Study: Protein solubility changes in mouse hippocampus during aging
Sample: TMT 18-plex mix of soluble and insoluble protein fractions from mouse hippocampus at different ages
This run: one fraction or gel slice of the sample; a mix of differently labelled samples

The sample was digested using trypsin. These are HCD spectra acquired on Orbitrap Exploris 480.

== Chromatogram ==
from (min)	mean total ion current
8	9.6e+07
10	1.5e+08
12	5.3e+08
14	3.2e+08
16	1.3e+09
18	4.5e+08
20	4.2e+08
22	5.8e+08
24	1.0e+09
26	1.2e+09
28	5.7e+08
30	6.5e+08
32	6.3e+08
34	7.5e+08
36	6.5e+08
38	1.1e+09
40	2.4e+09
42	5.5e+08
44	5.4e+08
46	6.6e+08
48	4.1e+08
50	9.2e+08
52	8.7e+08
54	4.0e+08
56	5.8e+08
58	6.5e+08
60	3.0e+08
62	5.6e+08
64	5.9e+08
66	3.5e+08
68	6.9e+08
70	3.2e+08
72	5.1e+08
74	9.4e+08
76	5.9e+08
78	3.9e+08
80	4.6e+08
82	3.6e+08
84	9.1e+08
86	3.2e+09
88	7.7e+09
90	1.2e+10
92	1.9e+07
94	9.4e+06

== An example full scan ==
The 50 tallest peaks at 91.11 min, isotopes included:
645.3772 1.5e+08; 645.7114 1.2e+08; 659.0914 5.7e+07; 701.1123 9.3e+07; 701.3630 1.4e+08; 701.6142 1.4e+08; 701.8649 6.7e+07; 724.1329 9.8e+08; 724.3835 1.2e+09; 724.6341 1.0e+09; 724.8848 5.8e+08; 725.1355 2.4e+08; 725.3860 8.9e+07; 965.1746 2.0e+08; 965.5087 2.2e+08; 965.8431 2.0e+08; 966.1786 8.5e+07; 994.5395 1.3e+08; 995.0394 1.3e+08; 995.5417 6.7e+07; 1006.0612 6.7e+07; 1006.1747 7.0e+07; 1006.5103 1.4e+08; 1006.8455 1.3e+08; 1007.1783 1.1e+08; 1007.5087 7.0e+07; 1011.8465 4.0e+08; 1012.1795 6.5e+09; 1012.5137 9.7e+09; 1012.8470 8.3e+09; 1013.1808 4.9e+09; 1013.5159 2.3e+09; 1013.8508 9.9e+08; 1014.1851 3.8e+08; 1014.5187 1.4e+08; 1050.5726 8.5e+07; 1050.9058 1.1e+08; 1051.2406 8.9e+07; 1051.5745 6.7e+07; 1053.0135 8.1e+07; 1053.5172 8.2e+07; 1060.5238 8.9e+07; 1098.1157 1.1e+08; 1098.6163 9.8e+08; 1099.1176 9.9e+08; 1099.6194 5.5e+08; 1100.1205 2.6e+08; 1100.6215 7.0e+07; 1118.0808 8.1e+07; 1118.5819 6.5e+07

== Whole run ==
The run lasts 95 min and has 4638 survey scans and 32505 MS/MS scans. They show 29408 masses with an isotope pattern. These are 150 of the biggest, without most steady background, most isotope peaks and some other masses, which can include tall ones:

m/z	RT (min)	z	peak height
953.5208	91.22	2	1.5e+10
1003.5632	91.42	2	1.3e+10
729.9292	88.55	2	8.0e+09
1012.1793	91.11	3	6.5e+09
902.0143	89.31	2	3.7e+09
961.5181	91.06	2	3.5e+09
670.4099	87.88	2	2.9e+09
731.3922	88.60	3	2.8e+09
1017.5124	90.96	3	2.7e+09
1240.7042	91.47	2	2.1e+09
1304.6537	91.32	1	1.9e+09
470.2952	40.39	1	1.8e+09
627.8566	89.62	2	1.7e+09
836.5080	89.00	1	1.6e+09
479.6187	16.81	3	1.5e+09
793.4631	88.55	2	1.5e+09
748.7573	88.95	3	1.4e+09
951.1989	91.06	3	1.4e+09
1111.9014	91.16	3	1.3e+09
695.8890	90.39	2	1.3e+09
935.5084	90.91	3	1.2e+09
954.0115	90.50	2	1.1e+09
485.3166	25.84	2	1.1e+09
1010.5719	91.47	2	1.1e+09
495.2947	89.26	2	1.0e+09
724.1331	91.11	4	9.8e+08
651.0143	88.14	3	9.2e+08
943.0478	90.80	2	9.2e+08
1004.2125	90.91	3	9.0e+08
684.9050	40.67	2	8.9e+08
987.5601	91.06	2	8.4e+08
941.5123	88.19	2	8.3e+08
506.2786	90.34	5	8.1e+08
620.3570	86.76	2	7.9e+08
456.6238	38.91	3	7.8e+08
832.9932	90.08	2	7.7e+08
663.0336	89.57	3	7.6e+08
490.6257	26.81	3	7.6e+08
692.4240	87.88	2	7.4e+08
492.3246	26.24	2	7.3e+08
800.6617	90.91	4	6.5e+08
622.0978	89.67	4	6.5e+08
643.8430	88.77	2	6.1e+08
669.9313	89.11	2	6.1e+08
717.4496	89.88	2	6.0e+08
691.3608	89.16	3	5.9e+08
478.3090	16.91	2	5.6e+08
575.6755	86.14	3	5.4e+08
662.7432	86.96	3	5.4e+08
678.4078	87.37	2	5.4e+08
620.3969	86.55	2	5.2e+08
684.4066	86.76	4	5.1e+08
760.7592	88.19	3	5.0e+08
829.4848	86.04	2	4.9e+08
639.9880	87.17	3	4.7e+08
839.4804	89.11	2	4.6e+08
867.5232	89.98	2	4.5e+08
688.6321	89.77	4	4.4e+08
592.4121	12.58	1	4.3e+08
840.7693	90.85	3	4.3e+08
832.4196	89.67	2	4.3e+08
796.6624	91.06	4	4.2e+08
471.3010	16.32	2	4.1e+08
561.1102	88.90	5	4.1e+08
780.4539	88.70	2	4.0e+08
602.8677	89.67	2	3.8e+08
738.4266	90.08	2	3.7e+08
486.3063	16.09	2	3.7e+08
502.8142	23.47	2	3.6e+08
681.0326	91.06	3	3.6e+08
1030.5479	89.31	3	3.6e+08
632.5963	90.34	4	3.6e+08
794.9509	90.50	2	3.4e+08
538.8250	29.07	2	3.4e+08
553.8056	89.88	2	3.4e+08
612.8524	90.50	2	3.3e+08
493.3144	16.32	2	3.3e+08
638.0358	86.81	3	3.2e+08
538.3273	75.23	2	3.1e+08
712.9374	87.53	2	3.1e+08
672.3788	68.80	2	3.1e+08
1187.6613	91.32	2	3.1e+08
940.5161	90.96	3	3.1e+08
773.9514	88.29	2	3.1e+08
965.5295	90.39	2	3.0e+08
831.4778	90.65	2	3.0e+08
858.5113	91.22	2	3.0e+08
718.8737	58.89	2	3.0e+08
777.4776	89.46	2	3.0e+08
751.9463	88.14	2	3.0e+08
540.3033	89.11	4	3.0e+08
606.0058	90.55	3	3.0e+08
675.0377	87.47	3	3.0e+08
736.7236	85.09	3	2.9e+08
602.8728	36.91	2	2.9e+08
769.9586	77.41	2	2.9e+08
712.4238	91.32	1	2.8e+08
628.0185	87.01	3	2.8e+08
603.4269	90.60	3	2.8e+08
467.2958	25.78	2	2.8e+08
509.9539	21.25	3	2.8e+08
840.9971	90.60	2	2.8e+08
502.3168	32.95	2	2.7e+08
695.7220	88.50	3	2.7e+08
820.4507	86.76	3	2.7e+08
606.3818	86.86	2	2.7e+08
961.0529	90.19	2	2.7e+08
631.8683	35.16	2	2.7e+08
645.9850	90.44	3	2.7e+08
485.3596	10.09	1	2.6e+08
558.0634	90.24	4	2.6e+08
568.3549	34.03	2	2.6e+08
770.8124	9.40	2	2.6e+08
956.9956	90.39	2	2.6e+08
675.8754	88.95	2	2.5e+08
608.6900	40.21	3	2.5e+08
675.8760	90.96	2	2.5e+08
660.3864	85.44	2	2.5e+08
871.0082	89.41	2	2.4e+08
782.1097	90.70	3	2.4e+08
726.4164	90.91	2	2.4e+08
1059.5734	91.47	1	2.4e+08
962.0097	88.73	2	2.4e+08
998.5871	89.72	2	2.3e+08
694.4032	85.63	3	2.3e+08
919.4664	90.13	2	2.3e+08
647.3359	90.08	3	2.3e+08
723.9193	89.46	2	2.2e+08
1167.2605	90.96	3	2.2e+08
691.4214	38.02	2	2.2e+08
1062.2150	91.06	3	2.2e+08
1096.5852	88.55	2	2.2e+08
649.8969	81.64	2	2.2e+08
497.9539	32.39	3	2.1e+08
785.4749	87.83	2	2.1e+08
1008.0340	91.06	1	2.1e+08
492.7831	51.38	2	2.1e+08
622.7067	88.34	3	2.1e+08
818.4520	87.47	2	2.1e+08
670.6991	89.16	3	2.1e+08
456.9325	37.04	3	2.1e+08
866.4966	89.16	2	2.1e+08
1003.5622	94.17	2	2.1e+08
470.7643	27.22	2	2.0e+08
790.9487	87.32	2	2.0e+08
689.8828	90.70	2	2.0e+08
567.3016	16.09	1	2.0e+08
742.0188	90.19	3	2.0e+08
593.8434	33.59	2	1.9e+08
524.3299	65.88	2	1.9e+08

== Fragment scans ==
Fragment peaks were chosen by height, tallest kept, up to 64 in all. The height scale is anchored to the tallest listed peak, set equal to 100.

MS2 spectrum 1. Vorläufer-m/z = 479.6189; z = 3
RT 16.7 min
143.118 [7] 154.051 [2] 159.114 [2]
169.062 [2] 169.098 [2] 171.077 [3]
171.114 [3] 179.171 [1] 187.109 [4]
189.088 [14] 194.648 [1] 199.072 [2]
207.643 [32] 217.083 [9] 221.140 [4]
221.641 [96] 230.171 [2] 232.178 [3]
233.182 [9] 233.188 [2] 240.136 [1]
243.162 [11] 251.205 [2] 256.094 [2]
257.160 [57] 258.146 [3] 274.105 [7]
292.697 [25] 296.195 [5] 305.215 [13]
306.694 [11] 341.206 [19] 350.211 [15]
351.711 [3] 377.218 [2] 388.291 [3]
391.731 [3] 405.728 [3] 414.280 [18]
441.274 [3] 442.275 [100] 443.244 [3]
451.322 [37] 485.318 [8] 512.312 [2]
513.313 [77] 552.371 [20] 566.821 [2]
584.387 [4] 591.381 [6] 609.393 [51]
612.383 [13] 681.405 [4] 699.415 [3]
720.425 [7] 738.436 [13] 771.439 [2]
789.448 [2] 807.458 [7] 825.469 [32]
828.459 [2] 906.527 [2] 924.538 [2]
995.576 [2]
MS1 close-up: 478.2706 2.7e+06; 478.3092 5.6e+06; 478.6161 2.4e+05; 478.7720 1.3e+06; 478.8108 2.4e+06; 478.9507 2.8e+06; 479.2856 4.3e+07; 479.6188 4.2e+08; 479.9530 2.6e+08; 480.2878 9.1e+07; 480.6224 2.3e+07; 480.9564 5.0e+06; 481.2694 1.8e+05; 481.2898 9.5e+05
ID: (+304.21)-HAVSEGTK(+304.21) - secure, 99%
Fragment matches: 451.322 (y1), 552.371 (y2), 609.393 (y3), 738.436 (y4), 825.469 (y5), 924.538 (y6), 995.576 (y7), 442.275 (b1), 221.641 (b1++), 513.313 (b2), 257.160 (b2++), 612.383 (b3), 306.694 (b3++), 699.415 (b4), 350.211 (b4++), 828.459 (b5), 443.244 (b6++), 591.381 (y3-H2O), 296.195 (y3-H2O++), 720.425 (y4-H2O), 807.458 (y5-H2O), 906.527 (y6-H2O), 681.405 (b4-H2O), 341.206 (b4-H2O++), 405.728 (b5-H2O++), 414.280 (a1), 485.318 (a2), 584.387 (a3), 143.118 (internal-AV-CO), 159.114 (internal-VS-CO), 169.098 (internal-VS-H2O), 171.114 (internal-AV), 187.109 (internal-VS), 189.088 (internal-SE-CO), 199.072 (internal-SE-H2O), 217.083 (internal-SE), 240.136 (internal-AVS-H2O), 256.094 (internal-SEG-H2O), 258.146 (internal-AVS), 274.105 (internal-SEG), 305.215 (intact tag)

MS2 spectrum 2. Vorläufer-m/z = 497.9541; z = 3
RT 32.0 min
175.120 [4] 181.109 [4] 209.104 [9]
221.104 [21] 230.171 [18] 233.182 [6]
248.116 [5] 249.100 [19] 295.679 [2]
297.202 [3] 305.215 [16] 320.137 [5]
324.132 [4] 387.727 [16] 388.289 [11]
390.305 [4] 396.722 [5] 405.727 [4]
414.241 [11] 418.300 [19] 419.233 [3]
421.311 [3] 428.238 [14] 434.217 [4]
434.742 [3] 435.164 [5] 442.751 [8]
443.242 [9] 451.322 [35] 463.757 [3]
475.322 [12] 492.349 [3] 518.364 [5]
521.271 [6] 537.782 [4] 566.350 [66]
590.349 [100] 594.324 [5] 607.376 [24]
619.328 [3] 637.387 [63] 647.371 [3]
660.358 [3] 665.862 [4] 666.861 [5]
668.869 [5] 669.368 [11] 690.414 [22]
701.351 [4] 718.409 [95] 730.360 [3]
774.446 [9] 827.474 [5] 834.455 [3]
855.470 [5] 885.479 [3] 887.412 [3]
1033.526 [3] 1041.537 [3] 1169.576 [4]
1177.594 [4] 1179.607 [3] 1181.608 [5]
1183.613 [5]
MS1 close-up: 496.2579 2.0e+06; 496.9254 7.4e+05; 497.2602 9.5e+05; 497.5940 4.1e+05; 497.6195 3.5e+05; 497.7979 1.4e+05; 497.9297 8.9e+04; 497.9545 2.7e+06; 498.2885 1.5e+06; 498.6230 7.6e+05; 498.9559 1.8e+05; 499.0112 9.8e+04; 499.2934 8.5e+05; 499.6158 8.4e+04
ID: (+304.21)-LGDQHADK(+304.21) - secure, 99%
Fragment matches: 451.322 (y1), 566.350 (y2), 637.387 (y3), 774.446 (y4), 387.727 (y4++), 537.782 (y7++), 418.300 (b1), 475.322 (b2), 590.349 (b3), 718.409 (b4), 855.470 (b5), 428.238 (b5++), 463.757 (b6++), 1041.537 (b7), 521.271 (b7++), 885.479 (y5-NH3), 442.751 (y5-H2O++), 443.242 (y5-NH3++), 419.233 (b5-H2O++), 390.305 (a1), 690.414 (a4), 827.474 (a5), 181.109 (internal-HA-CO), 209.104 (internal-HA), 324.132 (internal-HAD), 305.215 (intact tag)

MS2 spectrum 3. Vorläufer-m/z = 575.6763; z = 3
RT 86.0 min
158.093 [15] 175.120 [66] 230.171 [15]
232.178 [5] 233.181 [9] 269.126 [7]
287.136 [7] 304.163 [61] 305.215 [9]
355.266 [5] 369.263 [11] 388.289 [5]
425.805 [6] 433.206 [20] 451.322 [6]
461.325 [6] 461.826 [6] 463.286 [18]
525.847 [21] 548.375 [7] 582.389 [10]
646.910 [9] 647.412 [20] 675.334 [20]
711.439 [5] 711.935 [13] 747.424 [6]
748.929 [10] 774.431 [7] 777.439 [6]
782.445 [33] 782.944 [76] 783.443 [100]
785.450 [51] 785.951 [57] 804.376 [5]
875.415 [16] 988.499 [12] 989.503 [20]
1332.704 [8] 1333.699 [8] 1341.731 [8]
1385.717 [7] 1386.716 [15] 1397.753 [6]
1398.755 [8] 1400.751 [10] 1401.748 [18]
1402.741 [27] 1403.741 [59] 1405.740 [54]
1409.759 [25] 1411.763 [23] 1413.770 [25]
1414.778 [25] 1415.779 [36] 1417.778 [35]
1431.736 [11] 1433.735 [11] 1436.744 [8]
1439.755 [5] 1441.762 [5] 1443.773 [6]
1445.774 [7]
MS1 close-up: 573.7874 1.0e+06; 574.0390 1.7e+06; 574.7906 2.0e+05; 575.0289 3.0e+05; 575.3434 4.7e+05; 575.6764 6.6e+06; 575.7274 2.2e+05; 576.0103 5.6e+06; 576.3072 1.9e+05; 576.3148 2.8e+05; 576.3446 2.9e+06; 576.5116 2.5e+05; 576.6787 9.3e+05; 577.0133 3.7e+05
ID: (+304.21)-K(+304.21)IAELEEER - secure, 99%
Fragment matches: 175.120 (y1), 304.163 (y2), 433.206 (y3), 675.334 (y5), 804.376 (y6), 875.415 (y7), 988.499 (y8), 369.263 (b1++), 425.805 (b2++), 461.325 (b3++), 525.847 (b4++), 582.389 (b5++), 646.910 (b6++), 158.093 (y1-NH3), 287.136 (y2-NH3), 305.215 (intact tag), 461.826 (b3++ isotope)

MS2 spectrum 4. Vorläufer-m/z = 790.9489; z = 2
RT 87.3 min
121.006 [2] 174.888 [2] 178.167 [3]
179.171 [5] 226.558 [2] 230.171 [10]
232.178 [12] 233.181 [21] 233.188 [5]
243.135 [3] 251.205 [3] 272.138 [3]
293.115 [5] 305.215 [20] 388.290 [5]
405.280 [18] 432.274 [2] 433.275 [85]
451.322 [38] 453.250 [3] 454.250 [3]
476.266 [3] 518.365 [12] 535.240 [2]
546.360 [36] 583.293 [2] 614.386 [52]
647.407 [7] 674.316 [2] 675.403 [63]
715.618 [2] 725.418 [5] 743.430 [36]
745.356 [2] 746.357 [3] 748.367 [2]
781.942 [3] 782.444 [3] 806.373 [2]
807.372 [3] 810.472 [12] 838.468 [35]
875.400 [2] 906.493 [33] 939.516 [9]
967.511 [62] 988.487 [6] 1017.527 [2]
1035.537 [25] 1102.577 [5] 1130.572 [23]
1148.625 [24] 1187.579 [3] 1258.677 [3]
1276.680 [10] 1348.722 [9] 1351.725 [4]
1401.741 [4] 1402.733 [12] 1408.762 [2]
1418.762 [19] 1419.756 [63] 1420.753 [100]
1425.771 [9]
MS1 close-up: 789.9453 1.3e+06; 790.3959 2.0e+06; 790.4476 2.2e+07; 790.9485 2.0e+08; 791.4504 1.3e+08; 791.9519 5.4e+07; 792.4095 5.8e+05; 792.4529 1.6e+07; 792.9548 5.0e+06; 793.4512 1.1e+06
ID: (+304.21)-QIEYEYK(+304.21) - secure, 99%
Fragment matches: 451.322 (y1), 614.386 (y2), 743.430 (y3), 906.493 (y4), 1035.537 (y5), 1148.625 (y6), 433.275 (b1), 546.360 (b2), 675.403 (b3), 838.468 (b4), 967.511 (b5), 1130.572 (b6), 725.418 (y3-H2O), 1017.527 (y5-H2O), 405.280 (a1), 518.365 (a2), 647.407 (a3), 810.472 (a4), 939.516 (a5), 1102.577 (a6), 781.942 (prec-H2O++), 243.135 (internal-IE), 293.115 (internal-EY), 535.240 (internal-IEYE), 305.215 (intact tag), 782.444 (prec-H2O++ isotope)

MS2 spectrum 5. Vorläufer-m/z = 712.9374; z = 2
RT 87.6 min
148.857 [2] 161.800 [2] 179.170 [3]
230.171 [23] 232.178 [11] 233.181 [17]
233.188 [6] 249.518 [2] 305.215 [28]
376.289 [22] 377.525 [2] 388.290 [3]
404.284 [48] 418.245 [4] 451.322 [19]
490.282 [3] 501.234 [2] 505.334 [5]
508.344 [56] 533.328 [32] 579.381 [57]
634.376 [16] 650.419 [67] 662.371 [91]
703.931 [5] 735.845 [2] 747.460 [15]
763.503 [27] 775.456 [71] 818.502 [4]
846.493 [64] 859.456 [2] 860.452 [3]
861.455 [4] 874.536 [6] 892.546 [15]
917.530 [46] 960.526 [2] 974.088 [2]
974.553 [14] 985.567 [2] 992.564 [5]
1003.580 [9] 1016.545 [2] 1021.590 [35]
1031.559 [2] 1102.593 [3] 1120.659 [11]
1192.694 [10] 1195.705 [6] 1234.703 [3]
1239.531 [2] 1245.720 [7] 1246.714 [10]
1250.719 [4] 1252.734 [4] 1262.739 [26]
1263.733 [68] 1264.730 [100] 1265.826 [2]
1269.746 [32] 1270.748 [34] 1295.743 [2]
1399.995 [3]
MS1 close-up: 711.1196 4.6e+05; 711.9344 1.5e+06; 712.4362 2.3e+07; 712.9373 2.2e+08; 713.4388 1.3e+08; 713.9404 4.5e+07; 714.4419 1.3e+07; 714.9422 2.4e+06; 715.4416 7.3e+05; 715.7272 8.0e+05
ID: (+304.21)-VEEIAAGK(+304.21) - secure, 99%
Fragment matches: 451.322 (y1), 508.344 (y2), 579.381 (y3), 650.419 (y4), 763.503 (y5), 892.546 (y6), 1021.590 (y7), 404.284 (b1), 533.328 (b2), 662.371 (b3), 775.456 (b4), 846.493 (b5), 917.530 (b6), 974.553 (b7), 874.536 (y6-H2O), 1003.580 (y7-H2O), 376.289 (a1), 505.334 (a2), 634.376 (a3), 747.460 (a4), 818.502 (a5), 703.931 (prec-H2O++), 305.215 (intact tag)

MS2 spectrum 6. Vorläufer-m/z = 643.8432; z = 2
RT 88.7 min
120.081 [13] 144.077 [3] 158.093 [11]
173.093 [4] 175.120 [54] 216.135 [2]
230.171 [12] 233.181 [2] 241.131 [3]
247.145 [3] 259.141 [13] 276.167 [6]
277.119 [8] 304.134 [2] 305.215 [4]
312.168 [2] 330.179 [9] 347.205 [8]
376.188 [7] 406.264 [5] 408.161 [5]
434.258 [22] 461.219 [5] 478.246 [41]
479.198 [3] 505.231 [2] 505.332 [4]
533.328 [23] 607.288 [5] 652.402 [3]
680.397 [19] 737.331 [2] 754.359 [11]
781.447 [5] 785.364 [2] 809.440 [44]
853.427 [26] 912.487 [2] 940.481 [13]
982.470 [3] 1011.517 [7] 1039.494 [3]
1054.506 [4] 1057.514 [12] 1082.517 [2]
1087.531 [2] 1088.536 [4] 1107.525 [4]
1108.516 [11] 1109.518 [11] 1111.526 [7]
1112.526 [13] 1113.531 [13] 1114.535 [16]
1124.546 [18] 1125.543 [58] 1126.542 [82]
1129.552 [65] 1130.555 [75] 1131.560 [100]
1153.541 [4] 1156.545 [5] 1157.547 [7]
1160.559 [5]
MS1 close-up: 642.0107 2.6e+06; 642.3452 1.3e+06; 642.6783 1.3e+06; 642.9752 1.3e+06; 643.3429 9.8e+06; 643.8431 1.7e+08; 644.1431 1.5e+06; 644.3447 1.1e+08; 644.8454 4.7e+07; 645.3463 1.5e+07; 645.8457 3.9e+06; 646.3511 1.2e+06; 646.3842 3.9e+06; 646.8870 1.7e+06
ID: (+304.21)-EVFEMATR - secure, 99%
Fragment matches: 175.120 (y1), 276.167 (y2), 347.205 (y3), 478.246 (y4), 607.288 (y5), 754.359 (y6), 853.427 (y7), 434.258 (b1), 533.328 (b2), 680.397 (b3), 809.440 (b4), 940.481 (b5), 1011.517 (b6), 158.093 (y1-NH3), 259.141 (y2-NH3), 330.179 (y3-NH3), 461.219 (y4-NH3), 737.331 (y6-NH3), 406.264 (a1), 505.332 (a2), 652.402 (a3), 781.447 (a4), 912.487 (a5), 304.134 (internal-MAT), 376.188 (internal-VFE), 408.161 (internal-FEM), 479.198 (internal-FEMA), 120.081 (imm. F), 305.215 (intact tag)

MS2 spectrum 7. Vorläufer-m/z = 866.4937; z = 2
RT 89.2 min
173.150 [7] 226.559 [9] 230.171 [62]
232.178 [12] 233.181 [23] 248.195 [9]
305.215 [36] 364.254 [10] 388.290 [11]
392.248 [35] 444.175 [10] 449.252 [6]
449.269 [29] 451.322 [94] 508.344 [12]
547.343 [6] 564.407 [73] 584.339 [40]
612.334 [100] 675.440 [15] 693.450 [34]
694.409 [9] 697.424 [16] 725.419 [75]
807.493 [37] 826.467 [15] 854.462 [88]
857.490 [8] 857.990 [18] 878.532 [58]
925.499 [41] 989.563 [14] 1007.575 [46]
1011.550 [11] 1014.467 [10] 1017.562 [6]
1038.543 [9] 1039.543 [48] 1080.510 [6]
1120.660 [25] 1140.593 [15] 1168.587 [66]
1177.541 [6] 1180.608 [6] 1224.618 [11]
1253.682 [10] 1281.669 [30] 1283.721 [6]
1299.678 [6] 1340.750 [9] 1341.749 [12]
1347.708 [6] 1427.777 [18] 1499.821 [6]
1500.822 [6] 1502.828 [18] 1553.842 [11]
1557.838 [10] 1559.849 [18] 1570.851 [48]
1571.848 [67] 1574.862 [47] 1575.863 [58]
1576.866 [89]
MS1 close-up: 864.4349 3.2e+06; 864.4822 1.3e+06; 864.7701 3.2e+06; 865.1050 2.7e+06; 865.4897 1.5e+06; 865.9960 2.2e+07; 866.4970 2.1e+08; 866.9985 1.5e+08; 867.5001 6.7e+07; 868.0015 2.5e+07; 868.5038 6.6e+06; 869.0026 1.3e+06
ID: (+304.21)-SGYIEANELK(+304.21) - secure, 99%
Fragment matches: 451.322 (y1), 564.407 (y2), 693.450 (y3), 807.493 (y4), 878.532 (y5), 1007.575 (y6), 1120.660 (y7), 1283.721 (y8), 1340.750 (y9), 392.248 (b1), 449.269 (b2), 612.334 (b3), 725.419 (b4), 854.462 (b5), 925.499 (b6), 1039.543 (b7), 1168.587 (b8), 1281.669 (b9), 675.440 (y3-H2O), 989.563 (y6-H2O), 364.254 (a1), 584.339 (a3), 697.424 (a4), 826.467 (a5), 1011.550 (a7), 1140.593 (a8), 1253.682 (a9), 857.490 (prec-H2O++), 857.990 (prec-NH3++), 444.175 (internal-EANE), 305.215 (intact tag), 1341.749 (y9 isotope)

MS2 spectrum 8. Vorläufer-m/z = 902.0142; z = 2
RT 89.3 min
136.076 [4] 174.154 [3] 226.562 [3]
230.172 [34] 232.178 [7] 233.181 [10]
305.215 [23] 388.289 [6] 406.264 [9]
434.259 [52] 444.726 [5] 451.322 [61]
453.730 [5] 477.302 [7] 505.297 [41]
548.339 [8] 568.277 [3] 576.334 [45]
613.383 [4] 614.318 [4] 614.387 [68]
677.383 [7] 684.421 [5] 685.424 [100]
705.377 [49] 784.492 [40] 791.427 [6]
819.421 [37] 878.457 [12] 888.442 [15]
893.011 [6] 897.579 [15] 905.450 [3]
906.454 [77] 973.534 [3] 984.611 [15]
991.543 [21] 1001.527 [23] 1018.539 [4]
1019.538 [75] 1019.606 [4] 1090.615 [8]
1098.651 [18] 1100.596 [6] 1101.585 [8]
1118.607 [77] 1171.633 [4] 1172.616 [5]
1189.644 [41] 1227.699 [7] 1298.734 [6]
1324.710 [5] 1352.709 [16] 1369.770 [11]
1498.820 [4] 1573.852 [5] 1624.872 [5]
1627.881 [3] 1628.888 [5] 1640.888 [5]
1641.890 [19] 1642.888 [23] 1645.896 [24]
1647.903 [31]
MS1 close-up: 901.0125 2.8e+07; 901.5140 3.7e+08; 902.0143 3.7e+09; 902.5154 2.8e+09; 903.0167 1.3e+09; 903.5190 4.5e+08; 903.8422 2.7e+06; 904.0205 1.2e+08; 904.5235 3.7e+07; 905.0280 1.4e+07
ID: (+304.21)-EAAENSLVAYK(+304.21) - secure, 99%
Fragment matches: 451.322 (y1), 614.387 (y2), 685.424 (y3), 784.492 (y4), 897.579 (y5), 984.611 (y6), 1098.651 (y7), 1227.699 (y8), 1298.734 (y9), 1369.770 (y10), 434.259 (b1), 505.297 (b2), 576.334 (b3), 705.377 (b4), 819.421 (b5), 906.454 (b6), 1019.538 (b7), 1118.607 (b8), 1189.644 (b9), 1352.709 (b10), 888.442 (b6-H2O), 1001.527 (b7-H2O), 1100.596 (b8-H2O), 1101.585 (b8-NH3), 1171.633 (b9-H2O), 1172.616 (b9-NH3), 406.264 (a1), 477.302 (a2), 548.339 (a3), 677.383 (a4), 791.427 (a5), 878.457 (a6), 991.543 (a7), 1090.615 (a8), 1324.710 (a10), 893.011 (prec-H2O++), 136.076 (imm. Y), 305.215 (intact tag)

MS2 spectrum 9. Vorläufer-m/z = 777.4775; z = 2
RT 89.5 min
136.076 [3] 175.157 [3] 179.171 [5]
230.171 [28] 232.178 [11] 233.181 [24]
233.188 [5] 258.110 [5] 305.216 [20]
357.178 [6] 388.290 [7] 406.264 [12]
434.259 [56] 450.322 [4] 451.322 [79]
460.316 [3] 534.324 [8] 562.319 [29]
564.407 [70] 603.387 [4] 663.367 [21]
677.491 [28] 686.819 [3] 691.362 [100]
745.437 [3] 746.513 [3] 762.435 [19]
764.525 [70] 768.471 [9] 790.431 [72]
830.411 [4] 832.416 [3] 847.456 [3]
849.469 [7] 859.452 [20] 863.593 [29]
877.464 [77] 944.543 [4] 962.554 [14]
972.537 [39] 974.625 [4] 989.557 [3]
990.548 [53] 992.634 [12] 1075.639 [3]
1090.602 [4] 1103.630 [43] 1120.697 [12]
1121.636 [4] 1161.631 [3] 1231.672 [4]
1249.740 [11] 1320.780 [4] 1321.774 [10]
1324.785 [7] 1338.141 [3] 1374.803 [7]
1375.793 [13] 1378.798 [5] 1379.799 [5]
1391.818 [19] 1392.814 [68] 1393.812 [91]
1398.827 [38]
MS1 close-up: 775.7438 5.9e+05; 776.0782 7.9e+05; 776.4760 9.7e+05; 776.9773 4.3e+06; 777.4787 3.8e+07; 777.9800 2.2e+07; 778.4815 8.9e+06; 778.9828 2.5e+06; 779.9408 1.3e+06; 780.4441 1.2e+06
ID: (+304.21)-EQEVSILK(+304.21) - secure, 99%
Fragment matches: 451.322 (y1), 564.407 (y2), 677.491 (y3), 764.525 (y4), 863.593 (y5), 992.634 (y6), 1120.697 (y7), 434.259 (b1), 562.319 (b2), 691.362 (b3), 790.431 (b4), 877.464 (b5), 990.548 (b6), 1103.630 (b7), 746.513 (y4-H2O), 974.625 (y6-H2O), 859.452 (b5-H2O), 972.537 (b6-H2O), 406.264 (a1), 534.324 (a2), 663.367 (a3), 762.435 (a4), 849.469 (a5), 962.554 (a6), 1075.639 (a7), 768.471 (prec-H2O++), 258.110 (internal-QE), 357.178 (internal-QEV), 305.216 (intact tag)

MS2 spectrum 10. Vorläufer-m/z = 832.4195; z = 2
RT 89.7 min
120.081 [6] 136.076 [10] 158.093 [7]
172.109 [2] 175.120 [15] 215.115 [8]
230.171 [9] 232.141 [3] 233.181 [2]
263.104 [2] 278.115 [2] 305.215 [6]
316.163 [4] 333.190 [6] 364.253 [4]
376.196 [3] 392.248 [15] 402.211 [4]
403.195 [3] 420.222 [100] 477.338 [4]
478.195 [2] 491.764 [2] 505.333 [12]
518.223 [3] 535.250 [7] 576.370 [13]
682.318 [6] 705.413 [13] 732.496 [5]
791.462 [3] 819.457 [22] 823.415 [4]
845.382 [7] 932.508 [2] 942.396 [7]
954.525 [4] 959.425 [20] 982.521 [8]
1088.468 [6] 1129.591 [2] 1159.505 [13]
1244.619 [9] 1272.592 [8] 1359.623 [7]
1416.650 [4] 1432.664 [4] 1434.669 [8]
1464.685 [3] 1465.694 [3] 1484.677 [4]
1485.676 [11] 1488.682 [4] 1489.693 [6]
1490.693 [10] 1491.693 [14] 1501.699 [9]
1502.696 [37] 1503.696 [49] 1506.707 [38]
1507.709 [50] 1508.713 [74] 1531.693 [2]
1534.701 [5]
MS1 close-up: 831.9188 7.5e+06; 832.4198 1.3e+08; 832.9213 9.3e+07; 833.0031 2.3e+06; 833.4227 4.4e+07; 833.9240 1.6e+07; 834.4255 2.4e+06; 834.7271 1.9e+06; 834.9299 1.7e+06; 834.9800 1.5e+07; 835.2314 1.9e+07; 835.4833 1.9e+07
ID: (+304.21)-SLAENYFDSTGR - secure, 99%
Fragment matches: 175.120 (y1), 232.141 (y2), 333.190 (y3), 420.222 (y4), 535.250 (y5), 682.318 (y6), 845.382 (y7), 959.425 (y8), 1088.468 (y9), 1159.505 (y10), 1272.592 (y11), 392.248 (b1), 505.333 (b2), 576.370 (b3), 705.413 (b4), 819.457 (b5), 982.521 (b6), 1129.591 (b7), 1244.619 (b8), 158.093 (y1-NH3), 215.115 (y2-NH3), 316.163 (y3-NH3), 402.211 (y4-H2O), 403.195 (y4-NH3), 518.223 (y5-NH3), 942.396 (y8-NH3), 364.253 (a1), 477.338 (a2), 791.462 (a5), 954.525 (a6), 823.415 (prec-H2O++), 263.104 (internal-FD), 278.115 (internal-NY), 478.195 (internal-AENY), 120.081 (imm. F), 136.076 (imm. Y), 305.215 (intact tag)

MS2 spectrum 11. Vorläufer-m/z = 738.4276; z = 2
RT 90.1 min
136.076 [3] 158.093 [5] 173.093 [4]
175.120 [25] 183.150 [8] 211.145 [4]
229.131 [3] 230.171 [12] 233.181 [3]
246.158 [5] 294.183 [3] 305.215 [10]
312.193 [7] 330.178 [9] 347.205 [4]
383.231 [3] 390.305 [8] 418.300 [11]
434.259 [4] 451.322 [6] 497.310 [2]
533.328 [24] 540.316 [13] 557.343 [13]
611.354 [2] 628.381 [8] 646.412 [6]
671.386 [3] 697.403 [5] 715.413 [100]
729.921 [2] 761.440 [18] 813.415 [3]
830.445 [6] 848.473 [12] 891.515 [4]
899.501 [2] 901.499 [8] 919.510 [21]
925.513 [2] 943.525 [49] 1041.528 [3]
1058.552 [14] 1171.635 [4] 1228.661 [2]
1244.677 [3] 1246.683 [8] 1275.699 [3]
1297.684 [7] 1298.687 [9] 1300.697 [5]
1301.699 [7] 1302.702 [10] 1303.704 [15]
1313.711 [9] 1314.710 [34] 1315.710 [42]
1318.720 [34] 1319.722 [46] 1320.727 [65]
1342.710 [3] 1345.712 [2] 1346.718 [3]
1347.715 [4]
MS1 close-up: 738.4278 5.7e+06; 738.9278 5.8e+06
ID: (+304.21)-LDIDSAPITAR - secure, 99%
Fragment matches: 175.120 (y1), 246.158 (y2), 347.205 (y3), 557.343 (y5), 628.381 (y6), 715.413 (y7), 830.445 (y8), 943.525 (y9), 1058.552 (y10), 418.300 (b1), 533.328 (b2), 646.412 (b3), 761.440 (b4), 848.473 (b5), 919.510 (b6), 158.093 (y1-NH3), 229.131 (y2-NH3), 330.178 (y3-NH3), 540.316 (y5-NH3), 611.354 (y6-NH3), 697.403 (y7-H2O), 813.415 (y8-NH3), 925.513 (y9-H2O), 1041.528 (y10-NH3), 901.499 (b6-H2O), 390.305 (a1), 891.515 (a6), 173.093 (internal-TA), 183.150 (internal-PI-CO), 211.145 (internal-PI), 294.183 (internal-PIT-H2O), 312.193 (internal-PIT), 383.231 (internal-APIT), 305.215 (intact tag)

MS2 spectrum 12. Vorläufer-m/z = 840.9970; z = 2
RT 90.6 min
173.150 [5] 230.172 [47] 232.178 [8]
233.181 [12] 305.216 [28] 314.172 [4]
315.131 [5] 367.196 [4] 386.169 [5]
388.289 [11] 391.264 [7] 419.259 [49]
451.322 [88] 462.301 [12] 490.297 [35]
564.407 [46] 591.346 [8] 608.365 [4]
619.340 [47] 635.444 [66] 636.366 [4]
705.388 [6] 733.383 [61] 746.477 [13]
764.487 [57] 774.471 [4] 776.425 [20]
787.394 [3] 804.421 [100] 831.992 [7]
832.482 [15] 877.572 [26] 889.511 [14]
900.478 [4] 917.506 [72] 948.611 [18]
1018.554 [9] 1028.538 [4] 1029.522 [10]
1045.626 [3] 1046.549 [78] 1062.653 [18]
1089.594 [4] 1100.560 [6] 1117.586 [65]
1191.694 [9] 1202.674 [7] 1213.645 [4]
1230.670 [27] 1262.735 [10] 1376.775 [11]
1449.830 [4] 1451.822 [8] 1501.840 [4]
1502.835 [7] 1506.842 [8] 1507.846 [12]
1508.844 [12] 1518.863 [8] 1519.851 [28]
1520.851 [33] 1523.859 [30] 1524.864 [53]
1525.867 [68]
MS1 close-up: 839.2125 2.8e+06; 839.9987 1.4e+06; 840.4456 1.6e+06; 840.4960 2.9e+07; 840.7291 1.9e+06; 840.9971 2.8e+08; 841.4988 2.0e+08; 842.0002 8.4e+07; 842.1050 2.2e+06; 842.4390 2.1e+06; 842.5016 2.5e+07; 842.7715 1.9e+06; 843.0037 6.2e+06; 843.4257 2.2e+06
ID: (+304.21)-NAENAIEALK(+304.21) - secure, 99%
Fragment matches: 451.322 (y1), 564.407 (y2), 635.444 (y3), 764.487 (y4), 877.572 (y5), 948.611 (y6), 1062.653 (y7), 1191.694 (y8), 1262.735 (y9), 419.259 (b1), 490.297 (b2), 619.340 (b3), 733.383 (b4), 804.421 (b5), 917.506 (b6), 1046.549 (b7), 1117.586 (b8), 1230.670 (b9), 746.477 (y4-H2O), 1045.626 (y7-NH3), 787.394 (b5-NH3), 900.478 (b6-NH3), 1028.538 (b7-H2O), 1029.522 (b7-NH3), 1100.560 (b8-NH3), 1213.645 (b9-NH3), 391.264 (a1), 462.301 (a2), 591.346 (a3), 705.388 (a4), 776.425 (a5), 889.511 (a6), 1018.554 (a7), 1089.594 (a8), 1202.674 (a9), 831.992 (prec-H2O++), 832.482 (prec-NH3++), 314.172 (internal-AIE), 315.131 (internal-AEN), 386.169 (internal-AENA), 305.216 (intact tag)

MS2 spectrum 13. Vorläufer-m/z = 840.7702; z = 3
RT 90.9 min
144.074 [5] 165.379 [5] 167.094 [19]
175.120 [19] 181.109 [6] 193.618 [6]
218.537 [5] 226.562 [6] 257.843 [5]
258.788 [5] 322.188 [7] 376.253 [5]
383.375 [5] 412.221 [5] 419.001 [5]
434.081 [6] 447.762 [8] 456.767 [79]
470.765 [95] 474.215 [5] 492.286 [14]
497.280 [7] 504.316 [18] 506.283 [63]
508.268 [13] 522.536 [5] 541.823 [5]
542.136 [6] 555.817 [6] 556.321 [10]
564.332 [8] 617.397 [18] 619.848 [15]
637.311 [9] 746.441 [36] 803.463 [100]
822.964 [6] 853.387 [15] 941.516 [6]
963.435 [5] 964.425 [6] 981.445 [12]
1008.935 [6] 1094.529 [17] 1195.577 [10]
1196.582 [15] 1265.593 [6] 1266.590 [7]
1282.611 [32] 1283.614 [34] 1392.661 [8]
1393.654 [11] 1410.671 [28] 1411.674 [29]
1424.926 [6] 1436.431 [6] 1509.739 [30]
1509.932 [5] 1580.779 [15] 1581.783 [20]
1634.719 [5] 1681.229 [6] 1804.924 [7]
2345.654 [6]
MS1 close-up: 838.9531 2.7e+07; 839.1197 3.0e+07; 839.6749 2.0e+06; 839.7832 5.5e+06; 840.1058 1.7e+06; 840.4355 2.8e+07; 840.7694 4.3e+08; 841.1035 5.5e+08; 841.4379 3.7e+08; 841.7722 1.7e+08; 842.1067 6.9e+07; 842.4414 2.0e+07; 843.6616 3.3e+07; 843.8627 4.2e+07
ID: (+304.21)-AQLEGHAVQSTLQSEEWFR - secure, 99%
Fragment matches: 175.120 (y1), 322.188 (y2), 508.268 (y3), 637.311 (y4), 853.387 (y6), 981.445 (y7), 1094.529 (y8), 1195.577 (y9), 1282.611 (y10), 1410.671 (y11), 1509.739 (y12), 1580.779 (y13), 376.253 (b1), 504.316 (b2), 617.397 (b3), 746.441 (b4), 803.463 (b5), 470.765 (b6++), 506.283 (b7++), 555.817 (b8++), 619.848 (b9++), 963.435 (y7-H2O), 964.425 (y7-NH3), 1265.593 (y10-NH3), 1392.661 (y11-H2O), 1393.654 (y11-NH3), 497.280 (b7-H2O++), 1266.590 (y10-NH3 isotope), 1283.614 (y10 isotope), 1411.674 (y11 isotope), 1581.783 (y13 isotope)

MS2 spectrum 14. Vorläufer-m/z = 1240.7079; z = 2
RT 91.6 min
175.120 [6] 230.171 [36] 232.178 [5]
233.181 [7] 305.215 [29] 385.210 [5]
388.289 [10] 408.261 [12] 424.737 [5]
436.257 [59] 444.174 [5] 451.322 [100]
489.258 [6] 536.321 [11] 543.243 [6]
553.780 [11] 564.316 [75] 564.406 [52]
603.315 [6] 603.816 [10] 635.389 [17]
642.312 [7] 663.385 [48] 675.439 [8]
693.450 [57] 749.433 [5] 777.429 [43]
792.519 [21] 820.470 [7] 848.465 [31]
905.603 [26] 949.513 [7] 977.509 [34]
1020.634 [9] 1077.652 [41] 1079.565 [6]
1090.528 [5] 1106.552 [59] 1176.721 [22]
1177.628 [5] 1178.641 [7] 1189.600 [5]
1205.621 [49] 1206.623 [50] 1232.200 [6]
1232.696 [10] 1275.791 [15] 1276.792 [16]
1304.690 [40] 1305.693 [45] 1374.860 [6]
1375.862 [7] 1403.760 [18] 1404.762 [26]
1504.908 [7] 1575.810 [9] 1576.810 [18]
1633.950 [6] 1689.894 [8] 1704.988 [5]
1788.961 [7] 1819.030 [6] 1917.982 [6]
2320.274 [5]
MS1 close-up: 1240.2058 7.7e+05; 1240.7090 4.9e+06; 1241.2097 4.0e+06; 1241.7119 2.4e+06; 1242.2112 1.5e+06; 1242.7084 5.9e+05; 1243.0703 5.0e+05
ID: (+304.21)-MQVNAEEVVVGDLVEIK(+304.21) - secure, 99%
Fragment matches: 451.322 (y1), 564.406 (y2), 693.450 (y3), 792.519 (y4), 905.603 (y5), 1020.634 (y6), 1077.652 (y7), 1176.721 (y8), 1275.791 (y9), 1374.860 (y10), 436.257 (b1), 564.316 (b2), 663.385 (b3), 777.429 (b4), 848.465 (b5), 977.509 (b6), 1106.552 (b7), 1205.621 (b8), 1304.690 (b9), 1403.760 (b10), 1575.810 (b12), 675.439 (y3-H2O), 408.261 (a1), 536.321 (a2), 635.389 (a3), 749.433 (a4), 820.470 (a5), 949.513 (a6), 1177.628 (a8), 1232.200 (prec-NH3++), 385.210 (internal-VGDL), 444.174 (internal-NAEE), 305.215 (intact tag), 1178.641 (a8 isotope), 1206.623 (b8 isotope), 1232.696 (prec-NH3++ isotope), 1276.792 (y9 isotope), 1305.693 (b9 isotope), 1375.862 (y10 isotope), 1404.762 (b10 isotope)

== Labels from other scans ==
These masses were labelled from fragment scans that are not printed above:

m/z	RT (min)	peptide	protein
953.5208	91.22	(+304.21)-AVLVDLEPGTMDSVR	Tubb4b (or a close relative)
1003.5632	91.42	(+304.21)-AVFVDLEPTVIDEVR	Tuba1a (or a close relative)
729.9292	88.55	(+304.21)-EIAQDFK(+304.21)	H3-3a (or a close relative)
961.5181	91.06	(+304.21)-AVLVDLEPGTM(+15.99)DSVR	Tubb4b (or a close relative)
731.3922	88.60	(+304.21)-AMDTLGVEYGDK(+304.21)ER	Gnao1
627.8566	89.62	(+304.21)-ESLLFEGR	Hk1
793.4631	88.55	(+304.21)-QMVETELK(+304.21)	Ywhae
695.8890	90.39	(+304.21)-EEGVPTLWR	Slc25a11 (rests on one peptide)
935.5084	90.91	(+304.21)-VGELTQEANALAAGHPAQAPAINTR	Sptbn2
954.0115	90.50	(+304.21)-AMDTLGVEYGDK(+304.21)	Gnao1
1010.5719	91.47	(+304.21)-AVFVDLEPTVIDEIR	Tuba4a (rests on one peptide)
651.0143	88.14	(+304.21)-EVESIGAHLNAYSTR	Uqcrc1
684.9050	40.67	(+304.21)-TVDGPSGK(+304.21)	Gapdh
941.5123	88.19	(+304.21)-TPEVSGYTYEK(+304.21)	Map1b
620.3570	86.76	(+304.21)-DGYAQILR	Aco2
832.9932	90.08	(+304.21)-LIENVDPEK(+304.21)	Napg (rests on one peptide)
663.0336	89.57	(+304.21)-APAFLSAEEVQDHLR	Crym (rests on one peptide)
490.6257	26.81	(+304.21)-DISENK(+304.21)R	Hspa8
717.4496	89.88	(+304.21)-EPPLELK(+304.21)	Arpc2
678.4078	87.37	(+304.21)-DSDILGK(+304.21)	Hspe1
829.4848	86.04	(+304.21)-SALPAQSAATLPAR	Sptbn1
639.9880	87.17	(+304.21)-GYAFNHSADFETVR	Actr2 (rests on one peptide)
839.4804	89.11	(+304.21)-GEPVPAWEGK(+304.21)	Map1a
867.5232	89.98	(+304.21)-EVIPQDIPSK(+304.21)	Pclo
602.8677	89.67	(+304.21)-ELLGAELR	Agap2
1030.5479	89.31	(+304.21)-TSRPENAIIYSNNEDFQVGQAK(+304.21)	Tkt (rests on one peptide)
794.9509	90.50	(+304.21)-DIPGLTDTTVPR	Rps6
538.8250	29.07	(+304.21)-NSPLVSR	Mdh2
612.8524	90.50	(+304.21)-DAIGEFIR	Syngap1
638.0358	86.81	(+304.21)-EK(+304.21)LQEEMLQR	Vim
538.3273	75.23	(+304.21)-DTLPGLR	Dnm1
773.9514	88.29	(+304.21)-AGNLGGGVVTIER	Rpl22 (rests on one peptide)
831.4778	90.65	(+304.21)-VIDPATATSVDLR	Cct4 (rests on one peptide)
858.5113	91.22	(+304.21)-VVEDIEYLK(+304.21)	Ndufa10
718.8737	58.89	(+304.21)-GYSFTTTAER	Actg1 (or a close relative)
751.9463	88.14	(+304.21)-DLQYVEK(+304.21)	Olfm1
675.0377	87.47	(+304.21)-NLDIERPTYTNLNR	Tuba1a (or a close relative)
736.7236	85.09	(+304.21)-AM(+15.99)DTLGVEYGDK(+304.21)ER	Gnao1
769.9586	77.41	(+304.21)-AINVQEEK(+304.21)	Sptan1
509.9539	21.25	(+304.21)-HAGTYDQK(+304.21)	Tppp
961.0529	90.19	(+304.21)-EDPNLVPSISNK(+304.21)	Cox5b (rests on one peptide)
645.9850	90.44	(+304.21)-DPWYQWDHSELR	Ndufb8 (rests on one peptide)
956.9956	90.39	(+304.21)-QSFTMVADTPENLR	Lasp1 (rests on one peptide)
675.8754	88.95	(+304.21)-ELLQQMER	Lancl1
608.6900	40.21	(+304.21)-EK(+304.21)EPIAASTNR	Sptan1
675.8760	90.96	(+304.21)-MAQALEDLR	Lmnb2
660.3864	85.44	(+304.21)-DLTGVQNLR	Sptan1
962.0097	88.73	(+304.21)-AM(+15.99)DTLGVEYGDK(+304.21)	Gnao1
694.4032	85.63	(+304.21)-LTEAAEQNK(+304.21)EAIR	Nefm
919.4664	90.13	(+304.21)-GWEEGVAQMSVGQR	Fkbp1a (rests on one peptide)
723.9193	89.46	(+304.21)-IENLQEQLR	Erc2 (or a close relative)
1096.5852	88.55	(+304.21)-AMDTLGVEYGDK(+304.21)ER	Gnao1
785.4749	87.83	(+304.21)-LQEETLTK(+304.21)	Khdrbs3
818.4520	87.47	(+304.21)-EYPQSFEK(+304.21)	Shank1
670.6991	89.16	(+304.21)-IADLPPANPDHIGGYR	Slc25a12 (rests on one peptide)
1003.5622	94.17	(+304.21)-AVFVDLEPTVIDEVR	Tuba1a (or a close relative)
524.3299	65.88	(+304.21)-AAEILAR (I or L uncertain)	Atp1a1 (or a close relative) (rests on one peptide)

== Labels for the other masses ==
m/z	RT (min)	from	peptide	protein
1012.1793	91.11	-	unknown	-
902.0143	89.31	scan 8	(+304.21)-EAAENSLVAYK(+304.21)	Ywhae
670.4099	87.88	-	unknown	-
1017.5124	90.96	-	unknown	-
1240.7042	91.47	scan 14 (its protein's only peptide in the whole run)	(+304.21)-MQVNAEEVVVGDLVEIK(+304.21)	Atp1a3 (rests on one peptide)
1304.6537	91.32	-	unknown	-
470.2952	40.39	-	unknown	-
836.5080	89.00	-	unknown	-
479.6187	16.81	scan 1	(+304.21)-HAVSEGTK(+304.21)	H2bc4 (or a close relative)
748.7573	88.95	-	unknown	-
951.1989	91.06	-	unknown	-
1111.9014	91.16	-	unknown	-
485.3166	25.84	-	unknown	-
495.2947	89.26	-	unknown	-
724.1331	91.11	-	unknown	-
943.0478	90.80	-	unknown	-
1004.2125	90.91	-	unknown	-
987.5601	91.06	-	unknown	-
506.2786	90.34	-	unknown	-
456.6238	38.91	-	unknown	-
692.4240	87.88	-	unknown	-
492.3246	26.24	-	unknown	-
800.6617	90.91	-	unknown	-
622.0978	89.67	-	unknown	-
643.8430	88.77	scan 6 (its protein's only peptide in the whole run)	(+304.21)-EVFEMATR	Rhoa (or a close relative) (rests on one peptide)
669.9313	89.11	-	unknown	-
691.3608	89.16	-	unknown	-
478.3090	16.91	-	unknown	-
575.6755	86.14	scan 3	(+304.21)-K(+304.21)IAELEEER	Map1b
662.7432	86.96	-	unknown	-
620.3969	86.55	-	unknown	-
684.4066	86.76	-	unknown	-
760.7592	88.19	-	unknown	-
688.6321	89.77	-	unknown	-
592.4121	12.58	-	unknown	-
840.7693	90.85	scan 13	(+304.21)-AQLEGHAVQSTLQSEEWFR	Nefh
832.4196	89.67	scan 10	(+304.21)-SLAENYFDSTGR	Lancl1
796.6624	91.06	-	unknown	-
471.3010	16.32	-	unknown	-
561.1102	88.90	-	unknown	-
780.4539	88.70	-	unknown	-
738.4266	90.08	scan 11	(+304.21)-LDIDSAPITAR	Pkm
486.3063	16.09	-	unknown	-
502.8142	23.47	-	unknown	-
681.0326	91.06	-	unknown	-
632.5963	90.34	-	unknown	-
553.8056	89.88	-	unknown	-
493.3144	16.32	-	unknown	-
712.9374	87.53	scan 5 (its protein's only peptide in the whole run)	(+304.21)-VEEIAAGK(+304.21)	Rpl18a (rests on one peptide)
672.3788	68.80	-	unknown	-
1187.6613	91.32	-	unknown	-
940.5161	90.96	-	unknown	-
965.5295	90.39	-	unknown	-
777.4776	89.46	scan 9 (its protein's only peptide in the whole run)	(+304.21)-EQEVSILK(+304.21)	Myh9 (rests on one peptide)
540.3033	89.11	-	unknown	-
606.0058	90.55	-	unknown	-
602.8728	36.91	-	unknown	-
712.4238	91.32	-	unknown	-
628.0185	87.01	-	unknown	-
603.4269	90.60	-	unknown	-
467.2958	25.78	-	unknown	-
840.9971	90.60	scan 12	(+304.21)-NAENAIEALK(+304.21)	Atp2a2 (or a close relative)
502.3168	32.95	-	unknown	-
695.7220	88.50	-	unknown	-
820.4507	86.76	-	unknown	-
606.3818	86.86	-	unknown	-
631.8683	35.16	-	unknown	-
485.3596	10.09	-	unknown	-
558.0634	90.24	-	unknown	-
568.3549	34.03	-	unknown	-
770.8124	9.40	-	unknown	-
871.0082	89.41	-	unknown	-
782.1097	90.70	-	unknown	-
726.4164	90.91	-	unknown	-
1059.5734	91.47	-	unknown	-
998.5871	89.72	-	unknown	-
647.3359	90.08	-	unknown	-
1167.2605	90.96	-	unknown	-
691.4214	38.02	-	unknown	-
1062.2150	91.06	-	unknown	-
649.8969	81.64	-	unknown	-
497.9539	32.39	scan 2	(+304.21)-LGDQHADK(+304.21)	Amph
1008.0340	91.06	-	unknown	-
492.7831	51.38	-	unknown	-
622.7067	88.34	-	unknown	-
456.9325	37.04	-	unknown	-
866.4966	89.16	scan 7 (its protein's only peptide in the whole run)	(+304.21)-SGYIEANELK(+304.21)	Calb2 (rests on one peptide)
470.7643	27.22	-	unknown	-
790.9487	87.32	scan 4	(+304.21)-QIEYEYK(+304.21)	Lmnb1
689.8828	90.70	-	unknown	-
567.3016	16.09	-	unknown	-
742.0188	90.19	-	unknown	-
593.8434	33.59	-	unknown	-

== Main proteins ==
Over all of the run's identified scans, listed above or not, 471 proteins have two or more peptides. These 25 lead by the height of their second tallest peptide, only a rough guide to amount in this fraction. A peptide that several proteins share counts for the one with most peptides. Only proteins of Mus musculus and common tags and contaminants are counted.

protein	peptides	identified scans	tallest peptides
14-3-3 protein epsilon (Ywhae, P62259)	6	20	3.7e+09 1.5e+09 1.3e+08
Microtubule-associated protein 1B (Map1b, P14873)	12	27	8.3e+08 5.4e+08 1.6e+08
Tubulin alpha-1A chain (Tuba1a, P68369) (or a close relative)	3	11	1.3e+10 3.0e+08 3.6e+05
Guanine nucleotide-binding protein G(o) subunit alpha (Gnao1, P18872)	3	10	1.1e+09 2.9e+08 4.2e+06
Spectrin alpha chain, non-erythrocytic 1 (Sptan1, P16546)	9	25	2.9e+08 2.5e+08 2.5e+08
Glutathione S-transferase LANCL1 (Lancl1, O89112)	2	5	4.3e+08 2.5e+08
Heat shock cognate 71 kDa protein (Hspa8, P63017)	5	43	7.6e+08 1.7e+08 6.2e+07
Isoform 4 of Myelin basic protein (Mbp, P04370-4)	6	29	6.6e+09 1.7e+08 4.0e+07
Spectrin beta chain (Sptbn2, Q68FG2)	9	18	1.2e+09 1.7e+08 7.3e+07
Neurofilament medium polypeptide (Nefm, P08553)	5	19	2.3e+08 1.3e+08 3.1e+07
Vimentin (Vim, P20152)	7	31	3.2e+08 1.2e+08 1.8e+07
Microtubule-associated protein 1A (Map1a, Q9QYR6)	9	16	4.6e+08 1.2e+08 4.8e+07
Guanine nucleotide-binding protein subunit alpha-13 (Gna13, P27601)	3	23	1.4e+08 1.0e+08 2.2e+07
Sarcoplasmic/endoplasmic reticulum calcium ATPase 2 (Atp2a2, O55143)	2	2	2.8e+08 8.7e+07
1-phosphatidylinositol 4,5-bisphosphate phosphodiesterase beta-1 (Plcb1, Q9Z1B3)	2	8	9.4e+07 7.9e+07
Ras/Rap GTPase-activating protein SynGAP (Syngap1, F6SEU4)	4	30	3.3e+08 7.5e+07 6.3e+06
Arf-GAP with GTPase, ANK repeat and PH domain-containing protein 2 (Agap2, Q3UHD9)	4	5	3.8e+08 6.5e+07 1.5e+07
Plectin (Plec, Q9QXS1)	15	50	1.2e+08 6.4e+07 5.3e+07
Spectrin beta chain, non-erythrocytic 1 (Sptbn1, Q62261)	9	26	4.9e+08 6.3e+07 2.4e+07
Endoplasmic reticulum chaperone BiP (Hspa5, P20029)	5	13	6.7e+07 5.6e+07 3.5e+07
Syntaxin-binding protein 1 (Stxbp1, O08599)	3	30	7.2e+07 5.2e+07 0
Dynamin-1 (Dnm1, P39053)	4	9	3.1e+08 5.1e+07 9.3e+05
Calcium-dependent secretion activator 1 (Cadps, Q80TJ1)	3	11	9.2e+07 5.0e+07 1.7e+07
Kinesin light chain (Klc2, Q91YS4)	3	7	1.1e+08 4.8e+07 1.6e+06
Carbonyl reductase [NADPH] 1 (Cbr1, P48758)	2	6	5.3e+07 4.4e+07